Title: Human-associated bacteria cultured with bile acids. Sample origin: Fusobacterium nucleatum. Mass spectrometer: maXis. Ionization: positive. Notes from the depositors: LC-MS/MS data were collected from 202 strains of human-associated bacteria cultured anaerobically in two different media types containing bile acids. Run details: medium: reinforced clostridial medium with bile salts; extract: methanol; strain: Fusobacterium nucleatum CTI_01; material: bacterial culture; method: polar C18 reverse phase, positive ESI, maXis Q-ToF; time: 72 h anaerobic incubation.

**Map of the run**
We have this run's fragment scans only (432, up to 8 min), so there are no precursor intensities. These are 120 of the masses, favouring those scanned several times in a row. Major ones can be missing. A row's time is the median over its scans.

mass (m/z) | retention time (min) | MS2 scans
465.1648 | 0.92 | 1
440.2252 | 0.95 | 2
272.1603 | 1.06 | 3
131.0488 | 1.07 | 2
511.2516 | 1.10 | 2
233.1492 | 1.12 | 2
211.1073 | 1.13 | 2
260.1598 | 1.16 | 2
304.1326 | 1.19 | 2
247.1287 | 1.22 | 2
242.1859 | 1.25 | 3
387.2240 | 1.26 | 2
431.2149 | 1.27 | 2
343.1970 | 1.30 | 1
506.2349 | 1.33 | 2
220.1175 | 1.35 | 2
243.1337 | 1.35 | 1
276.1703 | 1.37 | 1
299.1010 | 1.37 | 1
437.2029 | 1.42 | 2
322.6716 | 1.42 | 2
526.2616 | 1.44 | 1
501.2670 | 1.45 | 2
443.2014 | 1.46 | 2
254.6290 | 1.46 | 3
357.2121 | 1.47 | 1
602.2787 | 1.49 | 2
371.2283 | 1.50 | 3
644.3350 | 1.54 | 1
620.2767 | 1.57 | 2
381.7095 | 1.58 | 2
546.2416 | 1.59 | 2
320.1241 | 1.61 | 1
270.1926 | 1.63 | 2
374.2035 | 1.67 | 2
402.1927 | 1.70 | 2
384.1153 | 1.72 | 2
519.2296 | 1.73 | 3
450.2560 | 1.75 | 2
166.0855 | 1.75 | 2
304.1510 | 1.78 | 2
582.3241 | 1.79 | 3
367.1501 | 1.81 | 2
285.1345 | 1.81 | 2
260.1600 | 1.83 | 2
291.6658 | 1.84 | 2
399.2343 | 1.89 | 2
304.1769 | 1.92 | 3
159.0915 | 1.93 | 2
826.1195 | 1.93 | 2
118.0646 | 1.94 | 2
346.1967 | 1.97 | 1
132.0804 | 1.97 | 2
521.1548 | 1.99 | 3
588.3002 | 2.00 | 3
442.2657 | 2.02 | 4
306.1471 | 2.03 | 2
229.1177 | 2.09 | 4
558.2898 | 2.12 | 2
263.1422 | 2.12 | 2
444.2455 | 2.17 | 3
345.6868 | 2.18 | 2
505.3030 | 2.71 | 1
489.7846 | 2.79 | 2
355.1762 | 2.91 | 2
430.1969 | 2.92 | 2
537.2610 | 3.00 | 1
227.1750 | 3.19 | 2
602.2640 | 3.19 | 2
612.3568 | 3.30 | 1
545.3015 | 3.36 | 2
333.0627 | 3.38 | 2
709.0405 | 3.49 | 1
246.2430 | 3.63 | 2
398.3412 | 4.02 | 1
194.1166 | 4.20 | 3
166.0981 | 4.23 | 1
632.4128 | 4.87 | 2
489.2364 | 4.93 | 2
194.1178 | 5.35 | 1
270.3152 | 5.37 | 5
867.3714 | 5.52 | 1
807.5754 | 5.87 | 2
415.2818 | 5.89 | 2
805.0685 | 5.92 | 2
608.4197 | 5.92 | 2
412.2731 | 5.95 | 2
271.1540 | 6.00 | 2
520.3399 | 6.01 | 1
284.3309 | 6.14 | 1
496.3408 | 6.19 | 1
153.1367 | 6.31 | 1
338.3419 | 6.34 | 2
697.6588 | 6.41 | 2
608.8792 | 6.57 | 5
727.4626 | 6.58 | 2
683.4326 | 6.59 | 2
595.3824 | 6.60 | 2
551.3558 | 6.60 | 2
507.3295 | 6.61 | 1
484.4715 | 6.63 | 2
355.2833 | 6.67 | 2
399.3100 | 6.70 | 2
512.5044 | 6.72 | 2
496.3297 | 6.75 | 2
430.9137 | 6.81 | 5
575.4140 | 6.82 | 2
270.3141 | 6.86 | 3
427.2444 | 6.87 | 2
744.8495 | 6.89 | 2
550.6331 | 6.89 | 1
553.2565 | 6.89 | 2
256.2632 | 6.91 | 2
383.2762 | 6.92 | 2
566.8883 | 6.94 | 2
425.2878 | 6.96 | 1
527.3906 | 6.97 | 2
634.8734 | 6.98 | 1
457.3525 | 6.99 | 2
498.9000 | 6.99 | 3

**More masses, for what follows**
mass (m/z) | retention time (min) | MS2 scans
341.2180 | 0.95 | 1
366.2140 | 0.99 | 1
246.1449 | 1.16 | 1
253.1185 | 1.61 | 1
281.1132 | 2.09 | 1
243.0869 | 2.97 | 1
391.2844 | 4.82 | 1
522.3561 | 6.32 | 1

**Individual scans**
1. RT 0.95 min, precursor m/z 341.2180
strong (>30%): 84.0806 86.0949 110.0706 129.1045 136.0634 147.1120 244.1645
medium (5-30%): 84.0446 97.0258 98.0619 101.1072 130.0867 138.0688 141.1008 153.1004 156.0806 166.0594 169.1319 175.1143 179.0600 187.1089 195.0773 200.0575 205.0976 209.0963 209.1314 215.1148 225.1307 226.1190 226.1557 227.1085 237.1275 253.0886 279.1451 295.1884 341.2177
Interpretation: [M+H]+ of C16H28N4O4; probably prolylprolyllysine, NCCCCC(NC(=O)C1CCCN1C(=O)C1CCCN1)C(=O)O or a near isomer. A better scan would help confirm this. Confidence 0.71.
Chance of each structure for C16H28N4O4 [M+H]+:
- prolylprolyllysine, NCCCCC(NC(=O)C1CCCN1C(=O)C1CCCN1)C(=O)O, p=0.32
- other, p=0.68
Peak assignments:
- 84.0446: C4H6NO+
- 84.0806: C5H10N+
- 101.1072: C5H13N2+
- 110.0706: C5H8N3+
- 130.0867: C6H12NO2+
- 136.0634: C7H8N2O+•
- 147.1120: C6H15N2O2+
- 156.0806: C11H10N+
- 179.0600: C12H7N2+
- 195.0773: C9H11N2O3+
- 215.1148: C8H15N4O3+
- 226.1190: C10H16N3O3+
- 226.1557: C11H20N3O2+
- 244.1645: C11H22N3O3+
- 279.1451: C13H19N4O3+
- 295.1884: C15H25N3O3+•
- 341.2177: precursor

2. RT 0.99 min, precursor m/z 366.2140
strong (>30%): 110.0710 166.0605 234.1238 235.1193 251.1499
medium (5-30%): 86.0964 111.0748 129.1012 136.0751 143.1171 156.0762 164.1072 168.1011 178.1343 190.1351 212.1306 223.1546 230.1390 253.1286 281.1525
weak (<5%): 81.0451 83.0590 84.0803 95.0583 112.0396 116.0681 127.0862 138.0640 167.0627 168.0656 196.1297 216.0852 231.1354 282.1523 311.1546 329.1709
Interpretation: [M+H]+ of C17H27N5O4; a weak lead is CCC(C)C(N)C(=O)NC(Cc1cnc[nH]1)C(=O)N1CCCC1C(=O)O or something close to it. Confidence 0.52.
Peak assignments:
- 84.0803: C5H10N+
- 86.0964: C5H12N+
- 110.0710: C5H8N3+
- 136.0751: C8H10NO+
- 143.1171: C7H15N2O+
- 156.0762: C6H10N3O2+
- 164.1072: C10H14NO+
- 166.0605: C7H8N3O2+
- 168.1011: C9H14NO2+
- 178.1343: C10H16N3+
- 190.1351: C13H18O+•
- 223.1546: C11H19N4O+
- 234.1238: C12H16N3O2+
- 235.1193: C11H15N4O2+
- 251.1499: C12H19N4O2+
- 253.1286: C11H17N4O3+

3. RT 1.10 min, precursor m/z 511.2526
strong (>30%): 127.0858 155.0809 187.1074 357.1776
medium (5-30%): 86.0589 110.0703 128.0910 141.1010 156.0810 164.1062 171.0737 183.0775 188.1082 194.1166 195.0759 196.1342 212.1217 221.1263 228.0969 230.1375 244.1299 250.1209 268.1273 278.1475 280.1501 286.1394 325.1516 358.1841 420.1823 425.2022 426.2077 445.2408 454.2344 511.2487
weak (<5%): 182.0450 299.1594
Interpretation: [M+H]+ of C22H34N6O8; a weak lead is CC(NC(=O)C1CCCN1C(=O)CNC(=O)C1CC(O)CN1C(=O)C1CCCN1C(=O)CN)C(=O)O or something close to it. Confidence 0.67.
Peak assignments:
- 110.0703: C5H8N3+
- 127.0858: C6H11N2O+
- 155.0809: C7H11N2O2+
- 156.0810: C11H10N+
- 164.1062: C10H14NO+
- 183.0775: C8H11N2O3+
- 187.1074: C8H15N2O3+
- 194.1166: C11H16NO2+
- 195.0759: C9H11N2O3+
- 196.1342: C11H18NO2+
- 228.0969: C9H14N3O4+
- 244.1299: C10H18N3O4+
- 280.1501: C10H22N3O6+
- 286.1394: C12H20N3O5+
- 299.1594: C14H23N2O5+
- 325.1516: C14H21N4O5+
- 357.1776: C15H25N4O6+
- 425.2022: C19H29N4O7+
- 445.2408: C18H33N6O7+
- 511.2487: precursor

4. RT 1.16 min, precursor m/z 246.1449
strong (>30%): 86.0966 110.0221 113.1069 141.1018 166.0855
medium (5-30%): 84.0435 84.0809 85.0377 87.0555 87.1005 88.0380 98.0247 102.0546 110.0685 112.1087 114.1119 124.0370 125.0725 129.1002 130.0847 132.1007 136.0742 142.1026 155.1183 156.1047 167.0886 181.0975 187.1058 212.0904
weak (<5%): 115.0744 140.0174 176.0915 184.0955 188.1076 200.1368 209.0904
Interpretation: [M+H]+ of C10H19N3O4; a weak lead is Asn-Leu, CC(C)CC(NC(=O)C(N)CC(N)=O)C(=O)O or something close to it. Confidence 0.62. Likely class: Carboxylic acids and derivatives.
Peak assignments:
- 84.0435: C4H6NO+
- 84.0809: C5H10N+
- 86.0966: C5H12N+
- 87.0555: C3H7N2O+
- 102.0546: C4H8NO2+
- 113.1069: C6H13N2+
- 141.1018: C7H13N2O+
- 155.1183: C8H15N2O+
- 166.0855: C9H12NO2+
- 176.0915: C7H14NO4+
- 181.0975: C9H13N2O2+

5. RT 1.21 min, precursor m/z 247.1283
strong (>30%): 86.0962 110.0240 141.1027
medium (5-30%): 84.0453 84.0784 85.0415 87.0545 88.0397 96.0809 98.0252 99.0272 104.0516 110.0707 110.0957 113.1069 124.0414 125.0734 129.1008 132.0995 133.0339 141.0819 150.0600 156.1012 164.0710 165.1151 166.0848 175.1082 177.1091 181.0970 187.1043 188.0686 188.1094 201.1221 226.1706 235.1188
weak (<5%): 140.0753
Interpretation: [M+H]+ of C10H18N2O5; a weak lead is aspartylleucine, CC(C)CC(NC(=O)C(N)CC(=O)O)C(=O)O or something close to it. Confidence 0.57. Likely class: Carboxylic acids and derivatives.
Peak assignments:
- 84.0453: C4H6NO+
- 86.0962: C5H12N+
- 87.0545: C3H7N2O+
- 88.0397: C3H6NO2+
- 96.0809: C6H10N+
- 110.0240: C5H4NO2+
- 110.0957: C7H12N+
- 113.1069: C6H13N2+
- 141.1027: C7H13N2O+
- 156.1012: C8H14NO2+
- 164.0710: C9H10NO2+
- 175.1082: C7H15N2O3+
- 181.0970: C9H13N2O2+
- 201.1221: C9H17N2O3+

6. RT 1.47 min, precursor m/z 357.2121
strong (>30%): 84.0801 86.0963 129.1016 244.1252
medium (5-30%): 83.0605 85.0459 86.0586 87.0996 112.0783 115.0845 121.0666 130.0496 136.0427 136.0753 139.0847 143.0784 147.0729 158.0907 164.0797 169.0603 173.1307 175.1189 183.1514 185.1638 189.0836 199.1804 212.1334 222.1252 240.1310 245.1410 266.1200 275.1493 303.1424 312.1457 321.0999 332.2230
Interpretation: [M+H]+ of C16H28N4O5; a weak lead is Ile-Pro-Gln, CCC(C)C(N)C(=O)N1CCCC1C(=O)NC(CCC(N)=O)C(=O)O or something close to it. A better scan would help confirm this. Confidence 0.51.
Chance of each structure for C16H28N4O5 [M+H]+:
- Ile-Pro-Gln, CCC(C)C(N)C(=O)N1CCCC1C(=O)NC(CCC(N)=O)C(=O)O, p=0.31
- Leu-Pro-Gln, CC(C)CC(N)C(=O)N1CCCC1C(=O)NC(CCC(N)=O)C(=O)O, p=0.16
- other, p=0.53
Peak assignments:
- 83.0605: C4H7N2+
- 84.0801: C5H10N+
- 86.0963: C5H12N+
- 129.1016: C6H13N2O+
- 130.0496: C5H8NO3+
- 136.0753: C8H10NO+
- 169.0603: C7H9N2O3+
- 175.1189: C6H15N4O2+
- 185.1638: C10H21N2O+
- 199.1804: C11H23N2O+
- 275.1493: C14H19N4O2+

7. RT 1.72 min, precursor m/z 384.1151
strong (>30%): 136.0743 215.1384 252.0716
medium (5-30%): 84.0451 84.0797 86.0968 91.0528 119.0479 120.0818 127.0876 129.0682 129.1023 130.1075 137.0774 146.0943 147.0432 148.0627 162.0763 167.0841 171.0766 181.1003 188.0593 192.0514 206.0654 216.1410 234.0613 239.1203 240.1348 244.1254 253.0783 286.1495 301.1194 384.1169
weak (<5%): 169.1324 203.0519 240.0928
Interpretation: Likely S-N6-succinyladenosine, O=C(O)CC(Nc1ncnc2c1ncn2C1OC(CO)C(O)C1O)C(=O)O (C14H17N5O8, [M+H]+). Confidence 0.79. Likely class: Purine nucleosides.
Chance of each structure for C14H17N5O8 [M+H]+:
- S-N6-succinyladenosine, O=C(O)CC(Nc1ncnc2c1ncn2C1OC(CO)C(O)C1O)C(=O)O, p=0.79
- other, p=0.21
Peak assignments:
- 84.0451: C4H6NO+
- 86.0968: C5H12N+
- 129.1023: C6H13N2O+
- 136.0743: C6H8N4+•
- 147.0432: C9H7O2+
- 162.0763: C6H12NO4+
- 171.0766: C7H11N2O3+
- 203.0519: C3H11N2O8+
- 206.0654: C7H12NO6+
- 240.1348: C11H18N3O3+
- 253.0783: C6H13N4O7+
- 384.1169: precursor

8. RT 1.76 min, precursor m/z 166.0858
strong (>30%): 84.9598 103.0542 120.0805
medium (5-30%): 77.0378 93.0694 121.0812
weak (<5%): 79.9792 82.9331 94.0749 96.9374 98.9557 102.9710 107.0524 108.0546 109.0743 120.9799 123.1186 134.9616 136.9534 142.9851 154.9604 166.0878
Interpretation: Likely Phenylalanine, NC(Cc1ccccc1)C(=O)O (C9H11NO2, [M+H]+). Confidence 0.88. Likely class: Carboxylic acids and derivatives.
Chance of each structure for C9H11NO2 [M+H]+:
- Phenylalanine, NC(Cc1ccccc1)C(=O)O, p=0.88
- other, p=0.12
Peak assignments:
- 77.0378: C6H5+ phenyl
- 93.0694: C7H9+
- 103.0542: C8H7+
- 120.0805: C8H10N+ phenylalanine immonium
- 166.0878: precursor

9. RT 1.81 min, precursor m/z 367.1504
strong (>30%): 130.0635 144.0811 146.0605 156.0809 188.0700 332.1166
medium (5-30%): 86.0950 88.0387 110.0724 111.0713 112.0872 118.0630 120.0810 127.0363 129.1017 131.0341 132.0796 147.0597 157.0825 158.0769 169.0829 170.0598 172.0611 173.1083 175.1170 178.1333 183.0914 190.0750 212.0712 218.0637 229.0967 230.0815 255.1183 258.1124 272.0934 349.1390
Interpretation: [M+H]+ of C17H22N2O7; best candidate, uncertain: 1-beta-D-Glucopyranosyl-L-tryptophan, NC(Cc1cn(C2OC(CO)C(O)C(O)C2O)c2ccccc12)C(=O)O. Confidence 0.67. Likely class: Nucleoside and nucleotide analogues.
Chance of each structure for C17H22N2O7 [M+H]+:
- 1-beta-D-Glucopyranosyl-L-tryptophan, NC(Cc1cn(C2OC(CO)C(O)C(O)C2O)c2ccccc12)C(=O)O, p=0.67
- Tryptophan 2-C-mannoside, NC(Cc1c(C2OC(CO)C(O)C(O)C2O)[nH]c2ccccc12)C(=O)O, p=0.09
- other, p=0.24
Peak assignments:
- 88.0387: C3H6NO2+
- 120.0810: C8H10N+
- 129.1017: C6H13N2O+
- 131.0341: C5H7O4+
- 144.0811: C10H10N+
- 146.0605: C9H8NO+
- 156.0809: C11H10N+
- 170.0598: C11H8NO+
- 172.0611: C7H10NO4+
- 173.1083: C11H13N2+
- 183.0914: C12H11N2+
- 188.0700: C11H10NO2+
- 229.0967: C13H13N2O2+
- 230.0815: C13H12NO3+
- 258.1124: C15H16NO3+
- 349.1390: C17H21N2O6+

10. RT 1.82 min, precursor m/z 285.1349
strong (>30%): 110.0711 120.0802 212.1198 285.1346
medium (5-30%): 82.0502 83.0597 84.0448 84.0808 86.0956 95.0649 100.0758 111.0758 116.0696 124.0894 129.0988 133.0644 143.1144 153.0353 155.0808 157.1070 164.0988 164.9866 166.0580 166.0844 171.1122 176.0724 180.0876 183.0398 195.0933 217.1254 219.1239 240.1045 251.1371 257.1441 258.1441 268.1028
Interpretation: [M+H]+ of C15H16N4O2; a weak lead is CYCLO(-HIS-PHE), O=C1NC(Cc2cnc[nH]2)C(=O)NC1Cc1ccccc1 or something close to it. Confidence 0.58. Likely class: Carboxylic acids and derivatives.
Peak assignments:
- 83.0597: C4H7N2+
- 84.0448: C4H6NO+
- 84.0808: C5H10N+
- 86.0956: C5H12N+
- 100.0758: C5H10NO+
- 110.0711: C5H8N3+
- 120.0802: C8H10N+
- 133.0644: C9H9O+
- 155.0808: C7H11N2O2+
- 219.1239: C11H15N4O+
- 285.1346: precursor

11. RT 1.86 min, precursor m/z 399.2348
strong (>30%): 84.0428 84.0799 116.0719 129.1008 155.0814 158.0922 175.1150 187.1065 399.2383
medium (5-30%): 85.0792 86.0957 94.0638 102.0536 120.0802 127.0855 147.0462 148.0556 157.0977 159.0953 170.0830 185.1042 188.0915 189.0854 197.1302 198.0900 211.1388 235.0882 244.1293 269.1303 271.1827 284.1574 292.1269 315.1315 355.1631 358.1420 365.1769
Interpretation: [M+H]+ of C17H30N6O5; a weak lead is Pyroglutamylisoleucylarginine, CCC(C)C(NC(=O)C1CCC(=O)N1)C(=O)NC(CCCN=C(N)N)C(=O)O or something close to it. A better scan would help confirm this. Confidence 0.53.
Chance of each structure for C17H30N6O5 [M+H]+:
- Pyroglutamylisoleucylarginine, CCC(C)C(NC(=O)C1CCC(=O)N1)C(=O)NC(CCCN=C(N)N)C(=O)O, p=0.12
- CC(C)CC(NC(=O)C1CCC(=O)N1)C(=O)NC(CCCN=C(N)N)C(=O)O, p=0.08
- other, p=0.80
Peak assignments:
- 84.0799: C5H10N+
- 86.0957: C5H12N+
- 120.0802: C8H10N+
- 155.0814: C7H11N2O2+
- 157.0977: C7H13N2O2+
- 158.0922: C6H12N3O2+
- 170.0830: C11H10N2+•
- 185.1042: C7H13N4O2+
- 188.0915: C8H14NO4+
- 198.0900: C11H10N4+•
- 211.1388: C6H19N4O4+
- 244.1293: C10H18N3O4+
- 284.1574: C11H20N6O3+•
- 399.2383: precursor

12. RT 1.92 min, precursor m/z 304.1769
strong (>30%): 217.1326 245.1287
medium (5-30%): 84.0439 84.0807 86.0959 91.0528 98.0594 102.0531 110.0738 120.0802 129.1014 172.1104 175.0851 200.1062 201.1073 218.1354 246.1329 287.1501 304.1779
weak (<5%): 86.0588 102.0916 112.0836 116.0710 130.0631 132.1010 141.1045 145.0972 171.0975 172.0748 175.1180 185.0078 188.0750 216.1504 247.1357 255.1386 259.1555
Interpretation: [M+H]+ of C15H21N5O2; probably N=C(N)NCCCC1NC(=O)C(Cc2ccccc2)NC1=O or a near isomer. Confidence 0.73. Likely class: Carboxylic acids and derivatives.
Peak assignments:
- 84.0439: C4H6NO+
- 84.0807: C5H10N+
- 86.0959: C5H12N+
- 98.0594: C5H8NO+
- 120.0802: C8H10N+
- 129.1014: C6H13N2O+
- 175.0851: C8H9N5+•
- 200.1062: C13H14NO+
- 217.1326: C13H17N2O+
- 245.1287: C14H17N2O2+
- 259.1555: C14H19N4O+
- 287.1501: C15H19N4O2+
- 304.1779: precursor

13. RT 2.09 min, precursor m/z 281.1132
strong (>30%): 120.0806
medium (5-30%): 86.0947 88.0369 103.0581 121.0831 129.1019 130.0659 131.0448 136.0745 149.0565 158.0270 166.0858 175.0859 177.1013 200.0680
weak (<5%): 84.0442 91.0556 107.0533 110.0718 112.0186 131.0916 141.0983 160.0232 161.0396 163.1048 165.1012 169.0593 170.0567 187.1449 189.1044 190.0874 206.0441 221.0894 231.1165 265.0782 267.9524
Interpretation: Level 3: C13H16N2O5 | [M+H]+ | Asp-Phe or isomer | NC(CC(=O)O)C(O)=NC(Cc1ccccc1)C(=O)O. Class: Carboxylic acids and derivatives.
Peak assignments:
- 120.0806: C8H10N+
- 130.0659: C9H8N+
- 131.0448: C4H7N2O3+
- 149.0565: C4H9N2O4+
- 166.0858: C9H12NO2+
- 175.0859: C10H11N2O+
- 200.0680: C9H12O5+•

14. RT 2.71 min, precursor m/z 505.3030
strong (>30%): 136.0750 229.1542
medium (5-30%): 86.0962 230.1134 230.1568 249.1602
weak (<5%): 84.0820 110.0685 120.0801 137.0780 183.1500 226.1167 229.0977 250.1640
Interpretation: [M+H]+ of C26H40N4O6; a weak lead is CCC(C)C(NC(=O)C1CCCN1C(=O)C(NC(=O)C(N)Cc1ccc(O)cc1)C(C)CC)C(=O)O or something close to it. Confidence 0.53.
Chance of each structure for C26H40N4O6 [M+H]+:
- CCC(C)C(NC(=O)C1CCCN1C(=O)C(NC(=O)C(N)Cc1ccc(O)cc1)C(C)CC)C(=O)O, p=0.38
- CCC(C)C(NC(=O)C1CCCN1C(=O)C(CC(C)C)NC(=O)C(N)Cc1ccc(O)cc1)C(=O)O (in silico), p=0.03
- CCC(C)C(NC(=O)C(N)Cc1ccc(O)cc1)C(=O)N1CCCC1C(=O)NC(CC(C)C)C(=O)O (in silico), p=0.03
- other, p=0.56
Peak assignments:
- 86.0962: C5H12N+
- 136.0750: C8H10NO+
- 183.1500: C10H19N2O+
- 229.1542: C11H21N2O3+
- 230.1134: C9H16N3O4+
- 249.1602: C14H21N2O2+

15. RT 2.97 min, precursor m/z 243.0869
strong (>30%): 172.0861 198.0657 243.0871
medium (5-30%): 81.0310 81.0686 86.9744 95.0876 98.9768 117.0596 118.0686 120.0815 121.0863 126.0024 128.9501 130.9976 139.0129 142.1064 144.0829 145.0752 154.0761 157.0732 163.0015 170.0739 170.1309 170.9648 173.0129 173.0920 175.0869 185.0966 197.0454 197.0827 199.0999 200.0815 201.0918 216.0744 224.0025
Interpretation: [M+H]+ of C12H10N4O2; best candidate, uncertain: lumichrome, Cc1cc2nc3[nH]c(=O)[nH]c(=O)c3nc2cc1C. Confidence 0.58. Likely class: Pteridines and derivatives.
Chance of each structure for C12H10N4O2 [M+H]+:
- lumichrome, Cc1cc2nc3[nH]c(=O)[nH]c(=O)c3nc2cc1C, p=0.58
- other, p=0.42
Peak assignments:
- 145.0752: C9H9N2+
- 172.0861: C10H10N3+
- 175.0869: C10H11N2O+
- 197.0827: C11H9N4+
- 198.0657: C11H8N3O+
- 200.0815: C11H10N3O+
- 243.0871: precursor

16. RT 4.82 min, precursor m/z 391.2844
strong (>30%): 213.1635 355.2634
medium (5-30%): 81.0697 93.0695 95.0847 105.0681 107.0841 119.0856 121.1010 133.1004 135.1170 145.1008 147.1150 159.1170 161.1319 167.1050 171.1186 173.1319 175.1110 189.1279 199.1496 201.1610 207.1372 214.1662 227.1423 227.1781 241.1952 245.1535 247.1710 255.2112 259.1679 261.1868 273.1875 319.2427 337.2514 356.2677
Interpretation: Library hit: cholic acid; C24H40O5; [M+H-H2O]+; CC(CCC(=O)O)C1CCC2C3C(O)CC4CC(O)CCC4(C)C3CC(O)C12C. Compound class: Lipids and lipid-like molecules / Steroids and steroid derivatives.
Peak assignments:
- 119.0856: C9H11+
- 121.1010: C9H13+
- 133.1004: C10H13+
- 135.1170: C10H15+
- 145.1008: C11H13+
- 159.1170: C12H15+
- 161.1319: C12H17+
- 173.1319: C13H17+
- 207.1372: C13H19O2+
- 213.1635: C16H21+
- 227.1781: C17H23+
- 241.1952: C18H25+
- 245.1535: C16H21O2+
- 255.2112: C19H27+
- 259.1679: C17H23O2+
- 319.2427: C24H31+
- 337.2514: C24H33O+
- 355.2634: C24H35O2+

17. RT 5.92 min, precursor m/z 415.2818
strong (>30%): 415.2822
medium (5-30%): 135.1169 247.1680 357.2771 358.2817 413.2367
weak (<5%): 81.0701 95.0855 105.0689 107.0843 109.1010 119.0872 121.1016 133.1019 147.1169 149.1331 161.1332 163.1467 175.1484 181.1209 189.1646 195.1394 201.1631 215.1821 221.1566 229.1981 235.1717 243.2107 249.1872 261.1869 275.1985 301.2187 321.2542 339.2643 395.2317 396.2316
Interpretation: [M+Na]+ of C24H40O4: ChenoDeoxyCholic acid, CC(CCC(=O)O)C1CCC2C3C(O)CC4CC(O)CCC4(C)C3CCC12C, or an isomer much like it. Confidence 0.94.
Peak assignments:
- 81.0701: C6H9+
- 95.0855: C7H11+
- 105.0689: C8H9+
- 109.1010: C8H13+
- 121.1016: C9H13+
- 133.1019: C10H13+
- 135.1169: C10H15+
- 147.1169: C11H15+
- 149.1331: C11H17+
- 161.1332: C12H17+
- 175.1484: C13H19+
- 181.1209: C9H18NaO2+
- 189.1646: C14H21+
- 201.1631: C15H21+
- 243.2107: C18H27+
- 275.1985: C16H28NaO2+
- 339.2643: C22H36NaO+
- 415.2822: precursor

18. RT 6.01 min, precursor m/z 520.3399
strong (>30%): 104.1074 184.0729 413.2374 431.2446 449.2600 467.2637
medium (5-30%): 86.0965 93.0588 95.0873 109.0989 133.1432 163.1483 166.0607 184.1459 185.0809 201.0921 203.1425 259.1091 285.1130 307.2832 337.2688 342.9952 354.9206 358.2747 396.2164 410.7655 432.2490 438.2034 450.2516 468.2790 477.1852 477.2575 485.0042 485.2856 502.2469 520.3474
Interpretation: Level 3: LPC 18:2 | C26H50NO7P | [M+H]+. The chain is known only by its carbons and double bonds.
Peak assignments:
- 86.0965: C5H12N+
- 104.1074: C5H14NO+
- 163.1483: C12H19+
- 184.0729: C5H15NO4P+
- 185.0809: C9H13O4+
- 201.0921: C13H13O2+
- 203.1425: C14H19O+
- 259.1091: C12H20O4P+
- 358.2747: C23H36NO2+
- 396.2164: C17H35NO7P+
- 431.2446: C21H38NO6P+•

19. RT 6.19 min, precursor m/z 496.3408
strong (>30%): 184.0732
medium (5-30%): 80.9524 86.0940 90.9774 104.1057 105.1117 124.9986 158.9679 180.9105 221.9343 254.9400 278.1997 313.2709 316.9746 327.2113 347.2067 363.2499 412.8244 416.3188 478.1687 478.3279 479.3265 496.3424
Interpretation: [M+H]+ of LPC 16:0, C24H50NO7P (rule-based lipid annotation).
Peak assignments:
- 158.9679: CH4O7P+
- 184.0732: C5H15NO4P+
- 478.3279: C24H49NO6P+
- 496.3424: precursor

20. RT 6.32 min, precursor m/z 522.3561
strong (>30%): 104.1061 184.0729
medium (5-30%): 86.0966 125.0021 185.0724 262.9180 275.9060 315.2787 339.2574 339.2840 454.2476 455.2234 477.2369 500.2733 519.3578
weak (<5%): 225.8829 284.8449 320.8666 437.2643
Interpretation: [M+H]+ of LPC 18:1, C26H52NO7P (rule-based lipid annotation).
Peak assignments:
- 86.0966: C5H12N+
- 104.1061: C5H14NO+
- 184.0729: C5H15NO4P+

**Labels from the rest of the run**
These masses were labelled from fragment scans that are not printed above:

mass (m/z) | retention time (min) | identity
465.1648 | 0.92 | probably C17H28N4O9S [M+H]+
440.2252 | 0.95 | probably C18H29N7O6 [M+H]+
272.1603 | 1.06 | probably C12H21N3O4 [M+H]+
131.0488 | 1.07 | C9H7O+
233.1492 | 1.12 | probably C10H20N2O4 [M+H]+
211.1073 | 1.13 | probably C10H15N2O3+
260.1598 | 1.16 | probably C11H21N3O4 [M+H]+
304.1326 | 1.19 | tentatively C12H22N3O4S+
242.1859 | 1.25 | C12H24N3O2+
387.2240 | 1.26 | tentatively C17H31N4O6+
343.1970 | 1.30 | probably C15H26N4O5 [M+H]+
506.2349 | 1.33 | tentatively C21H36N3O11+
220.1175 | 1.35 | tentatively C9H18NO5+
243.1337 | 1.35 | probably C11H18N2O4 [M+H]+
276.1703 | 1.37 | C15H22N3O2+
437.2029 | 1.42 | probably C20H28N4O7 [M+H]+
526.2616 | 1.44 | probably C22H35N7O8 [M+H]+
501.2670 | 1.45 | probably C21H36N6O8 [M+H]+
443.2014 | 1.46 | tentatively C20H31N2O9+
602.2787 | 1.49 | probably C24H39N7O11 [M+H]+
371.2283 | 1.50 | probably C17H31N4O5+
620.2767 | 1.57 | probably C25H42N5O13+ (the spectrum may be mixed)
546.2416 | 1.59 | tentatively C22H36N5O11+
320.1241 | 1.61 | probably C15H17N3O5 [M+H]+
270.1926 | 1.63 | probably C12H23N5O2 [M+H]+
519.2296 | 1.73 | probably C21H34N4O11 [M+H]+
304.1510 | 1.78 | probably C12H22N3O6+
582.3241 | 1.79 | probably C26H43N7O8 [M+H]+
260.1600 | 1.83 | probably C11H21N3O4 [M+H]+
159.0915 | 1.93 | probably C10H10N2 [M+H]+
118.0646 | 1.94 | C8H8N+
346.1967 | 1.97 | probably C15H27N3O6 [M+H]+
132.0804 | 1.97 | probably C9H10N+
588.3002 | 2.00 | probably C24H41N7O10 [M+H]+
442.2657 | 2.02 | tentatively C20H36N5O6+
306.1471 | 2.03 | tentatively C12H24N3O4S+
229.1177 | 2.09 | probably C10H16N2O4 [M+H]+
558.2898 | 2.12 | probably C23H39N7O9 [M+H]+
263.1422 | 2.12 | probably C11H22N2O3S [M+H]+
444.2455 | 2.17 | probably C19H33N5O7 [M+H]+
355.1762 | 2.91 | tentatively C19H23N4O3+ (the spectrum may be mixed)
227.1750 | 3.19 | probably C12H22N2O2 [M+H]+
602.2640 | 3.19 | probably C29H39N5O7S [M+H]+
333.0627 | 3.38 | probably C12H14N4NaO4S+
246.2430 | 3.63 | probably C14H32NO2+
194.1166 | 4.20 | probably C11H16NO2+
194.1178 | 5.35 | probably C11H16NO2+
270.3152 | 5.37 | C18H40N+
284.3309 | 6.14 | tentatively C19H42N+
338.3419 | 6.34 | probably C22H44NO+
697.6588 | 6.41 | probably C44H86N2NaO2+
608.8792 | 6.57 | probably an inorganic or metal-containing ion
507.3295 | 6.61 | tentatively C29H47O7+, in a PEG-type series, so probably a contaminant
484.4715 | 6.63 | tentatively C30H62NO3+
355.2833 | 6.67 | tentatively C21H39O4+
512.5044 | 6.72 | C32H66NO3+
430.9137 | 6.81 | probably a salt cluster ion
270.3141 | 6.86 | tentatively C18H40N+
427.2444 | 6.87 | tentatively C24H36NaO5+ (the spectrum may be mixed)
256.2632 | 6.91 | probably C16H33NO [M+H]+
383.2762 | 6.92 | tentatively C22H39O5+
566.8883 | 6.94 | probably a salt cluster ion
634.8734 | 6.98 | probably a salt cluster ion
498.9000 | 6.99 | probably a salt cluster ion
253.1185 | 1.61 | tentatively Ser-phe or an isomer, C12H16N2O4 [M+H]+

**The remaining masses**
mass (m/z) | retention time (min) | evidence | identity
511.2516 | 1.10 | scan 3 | tentatively CC(NC(=O)C1CCCN1C(=O)CNC(=O)C1CC(O)CN1C(=O)C1CCCN1C(=O)CN)C(=O)O or an isomer, C22H34N6O8 [M+H]+
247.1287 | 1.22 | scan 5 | tentatively aspartylleucine or an isomer, C10H18N2O5 [M+H]+
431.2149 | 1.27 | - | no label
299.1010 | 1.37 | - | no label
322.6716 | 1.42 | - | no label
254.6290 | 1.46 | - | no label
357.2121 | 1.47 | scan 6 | tentatively Ile-Pro-Gln or an isomer, C16H28N4O5 [M+H]+
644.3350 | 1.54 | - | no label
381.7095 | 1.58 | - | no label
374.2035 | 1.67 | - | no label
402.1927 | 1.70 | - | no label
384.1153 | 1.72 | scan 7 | likely S-N6-succinyladenosine, C14H17N5O8 [M+H]+
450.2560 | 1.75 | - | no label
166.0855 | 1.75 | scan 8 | likely Phenylalanine, C9H11NO2 [M+H]+
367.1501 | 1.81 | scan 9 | tentatively 1-beta-D-Glucopyranosyl-L-tryptophan, C17H22N2O7 [M+H]+
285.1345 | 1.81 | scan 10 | tentatively CYCLO(-HIS-PHE) or an isomer, C15H16N4O2 [M+H]+
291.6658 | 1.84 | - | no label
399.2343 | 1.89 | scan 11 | tentatively Pyroglutamylisoleucylarginine or an isomer, C17H30N6O5 [M+H]+
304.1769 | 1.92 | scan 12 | likely N=C(N)NCCCC1NC(=O)C(Cc2ccccc2)NC1=O or an isomer, C15H21N5O2 [M+H]+
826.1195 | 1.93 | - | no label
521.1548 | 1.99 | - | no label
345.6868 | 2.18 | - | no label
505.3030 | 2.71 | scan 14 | tentatively CCC(C)C(NC(=O)C1CCCN1C(=O)C(NC(=O)C(N)Cc1ccc(O)cc1)C(C)CC)C(=O)O or an isomer, C26H40N4O6 [M+H]+
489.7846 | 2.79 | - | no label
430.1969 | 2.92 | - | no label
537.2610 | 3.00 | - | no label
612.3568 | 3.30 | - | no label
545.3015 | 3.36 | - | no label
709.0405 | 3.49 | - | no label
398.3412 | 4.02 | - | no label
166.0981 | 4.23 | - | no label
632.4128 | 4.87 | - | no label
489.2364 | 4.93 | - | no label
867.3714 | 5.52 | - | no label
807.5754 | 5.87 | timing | probably [2M+Na]+ of the molecule that gives 415.2818 (ChenoDeoxyCholic acid or an isomer)
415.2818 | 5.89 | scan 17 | ChenoDeoxyCholic acid or an isomer, C24H40O4 [M+Na]+
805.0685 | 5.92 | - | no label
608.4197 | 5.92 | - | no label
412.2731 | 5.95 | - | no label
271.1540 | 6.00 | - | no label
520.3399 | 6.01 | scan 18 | LPC 18:2, C26H50NO7P [M+H]+
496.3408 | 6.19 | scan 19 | LPC 16:0, C24H50NO7P [M+H]+
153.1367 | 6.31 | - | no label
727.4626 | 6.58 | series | likely a PEG-type polymer or detergent, one of a series with steps of C2H4O
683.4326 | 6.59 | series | likely a PEG-type polymer or detergent, one of a series with steps of C2H4O
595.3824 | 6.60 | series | likely a PEG-type polymer or detergent, one of a series with steps of C2H4O
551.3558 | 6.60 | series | likely a PEG-type polymer or detergent, one of a series with steps of C2H4O
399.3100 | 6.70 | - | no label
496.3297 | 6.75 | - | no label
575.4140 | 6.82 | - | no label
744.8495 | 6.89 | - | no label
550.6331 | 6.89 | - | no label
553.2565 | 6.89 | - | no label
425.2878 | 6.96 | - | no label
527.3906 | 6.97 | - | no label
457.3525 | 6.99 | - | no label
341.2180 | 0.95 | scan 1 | likely prolylprolyllysine or an isomer, C16H28N4O4 [M+H]+
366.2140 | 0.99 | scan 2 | tentatively CCC(C)C(N)C(=O)NC(Cc1cnc[nH]1)C(=O)N1CCCC1C(=O)O or an isomer, C17H27N5O4 [M+H]+
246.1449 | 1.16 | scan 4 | tentatively Asn-Leu or an isomer, C10H19N3O4 [M+H]+
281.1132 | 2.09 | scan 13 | tentatively Asp-Phe or an isomer, C13H16N2O5 [M+H]+
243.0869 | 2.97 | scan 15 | tentatively lumichrome, C12H10N4O2 [M+H]+
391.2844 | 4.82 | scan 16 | putatively cholic acid, C24H40O5 [M+H-H2O]+
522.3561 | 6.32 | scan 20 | LPC 18:1, C26H52NO7P [M+H]+

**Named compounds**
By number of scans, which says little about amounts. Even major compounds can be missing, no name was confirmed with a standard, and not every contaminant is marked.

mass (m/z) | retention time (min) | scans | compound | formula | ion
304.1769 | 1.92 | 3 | likely N=C(N)NCCCC1NC(=O)C(Cc2ccccc2)NC1=O or an isomer | C15H21N5O2 | [M+H]+
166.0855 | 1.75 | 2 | likely Phenylalanine | C9H11NO2 | [M+H]+
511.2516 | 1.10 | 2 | tentatively CC(NC(=O)C1CCCN1C(=O)CNC(=O)C1CC(O)CN1C(=O)C1CCCN1C(=O)CN)C(=O)O or an isomer | C22H34N6O8 | [M+H]+
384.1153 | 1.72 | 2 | likely S-N6-succinyladenosine | C14H17N5O8 | [M+H]+
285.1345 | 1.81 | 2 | tentatively CYCLO(-HIS-PHE) or an isomer | C15H16N4O2 | [M+H]+
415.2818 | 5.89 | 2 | ChenoDeoxyCholic acid or an isomer | C24H40O4 | [M+Na]+
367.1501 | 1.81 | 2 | tentatively 1-beta-D-Glucopyranosyl-L-tryptophan | C17H22N2O7 | [M+H]+
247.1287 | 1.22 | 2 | tentatively aspartylleucine or an isomer | C10H18N2O5 | [M+H]+
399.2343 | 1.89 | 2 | tentatively Pyroglutamylisoleucylarginine or an isomer | C17H30N6O5 | [M+H]+
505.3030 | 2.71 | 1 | tentatively CCC(C)C(NC(=O)C1CCCN1C(=O)C(NC(=O)C(N)Cc1ccc(O)cc1)C(C)CC)C(=O)O or an isomer | C26H40N4O6 | [M+H]+
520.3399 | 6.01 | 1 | LPC 18:2 | C26H50NO7P | [M+H]+
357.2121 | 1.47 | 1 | tentatively Ile-Pro-Gln or an isomer | C16H28N4O5 | [M+H]+
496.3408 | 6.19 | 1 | LPC 16:0 | C24H50NO7P | [M+H]+
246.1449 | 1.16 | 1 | tentatively Asn-Leu or an isomer | C10H19N3O4 | [M+H]+
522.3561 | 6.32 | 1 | LPC 18:1 | C26H52NO7P | [M+H]+
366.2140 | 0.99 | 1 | tentatively CCC(C)C(N)C(=O)NC(Cc1cnc[nH]1)C(=O)N1CCCC1C(=O)O or an isomer | C17H27N5O4 | [M+H]+
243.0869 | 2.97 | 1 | tentatively lumichrome | C12H10N4O2 | [M+H]+
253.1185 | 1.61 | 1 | tentatively Ser-phe or an isomer | C12H16N2O4 | [M+H]+
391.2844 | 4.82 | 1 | putatively cholic acid | C24H40O5 | [M+H-H2O]+
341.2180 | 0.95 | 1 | likely prolylprolyllysine or an isomer | C16H28N4O4 | [M+H]+
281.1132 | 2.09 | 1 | tentatively Asp-Phe or an isomer | C13H16N2O5 | [M+H]+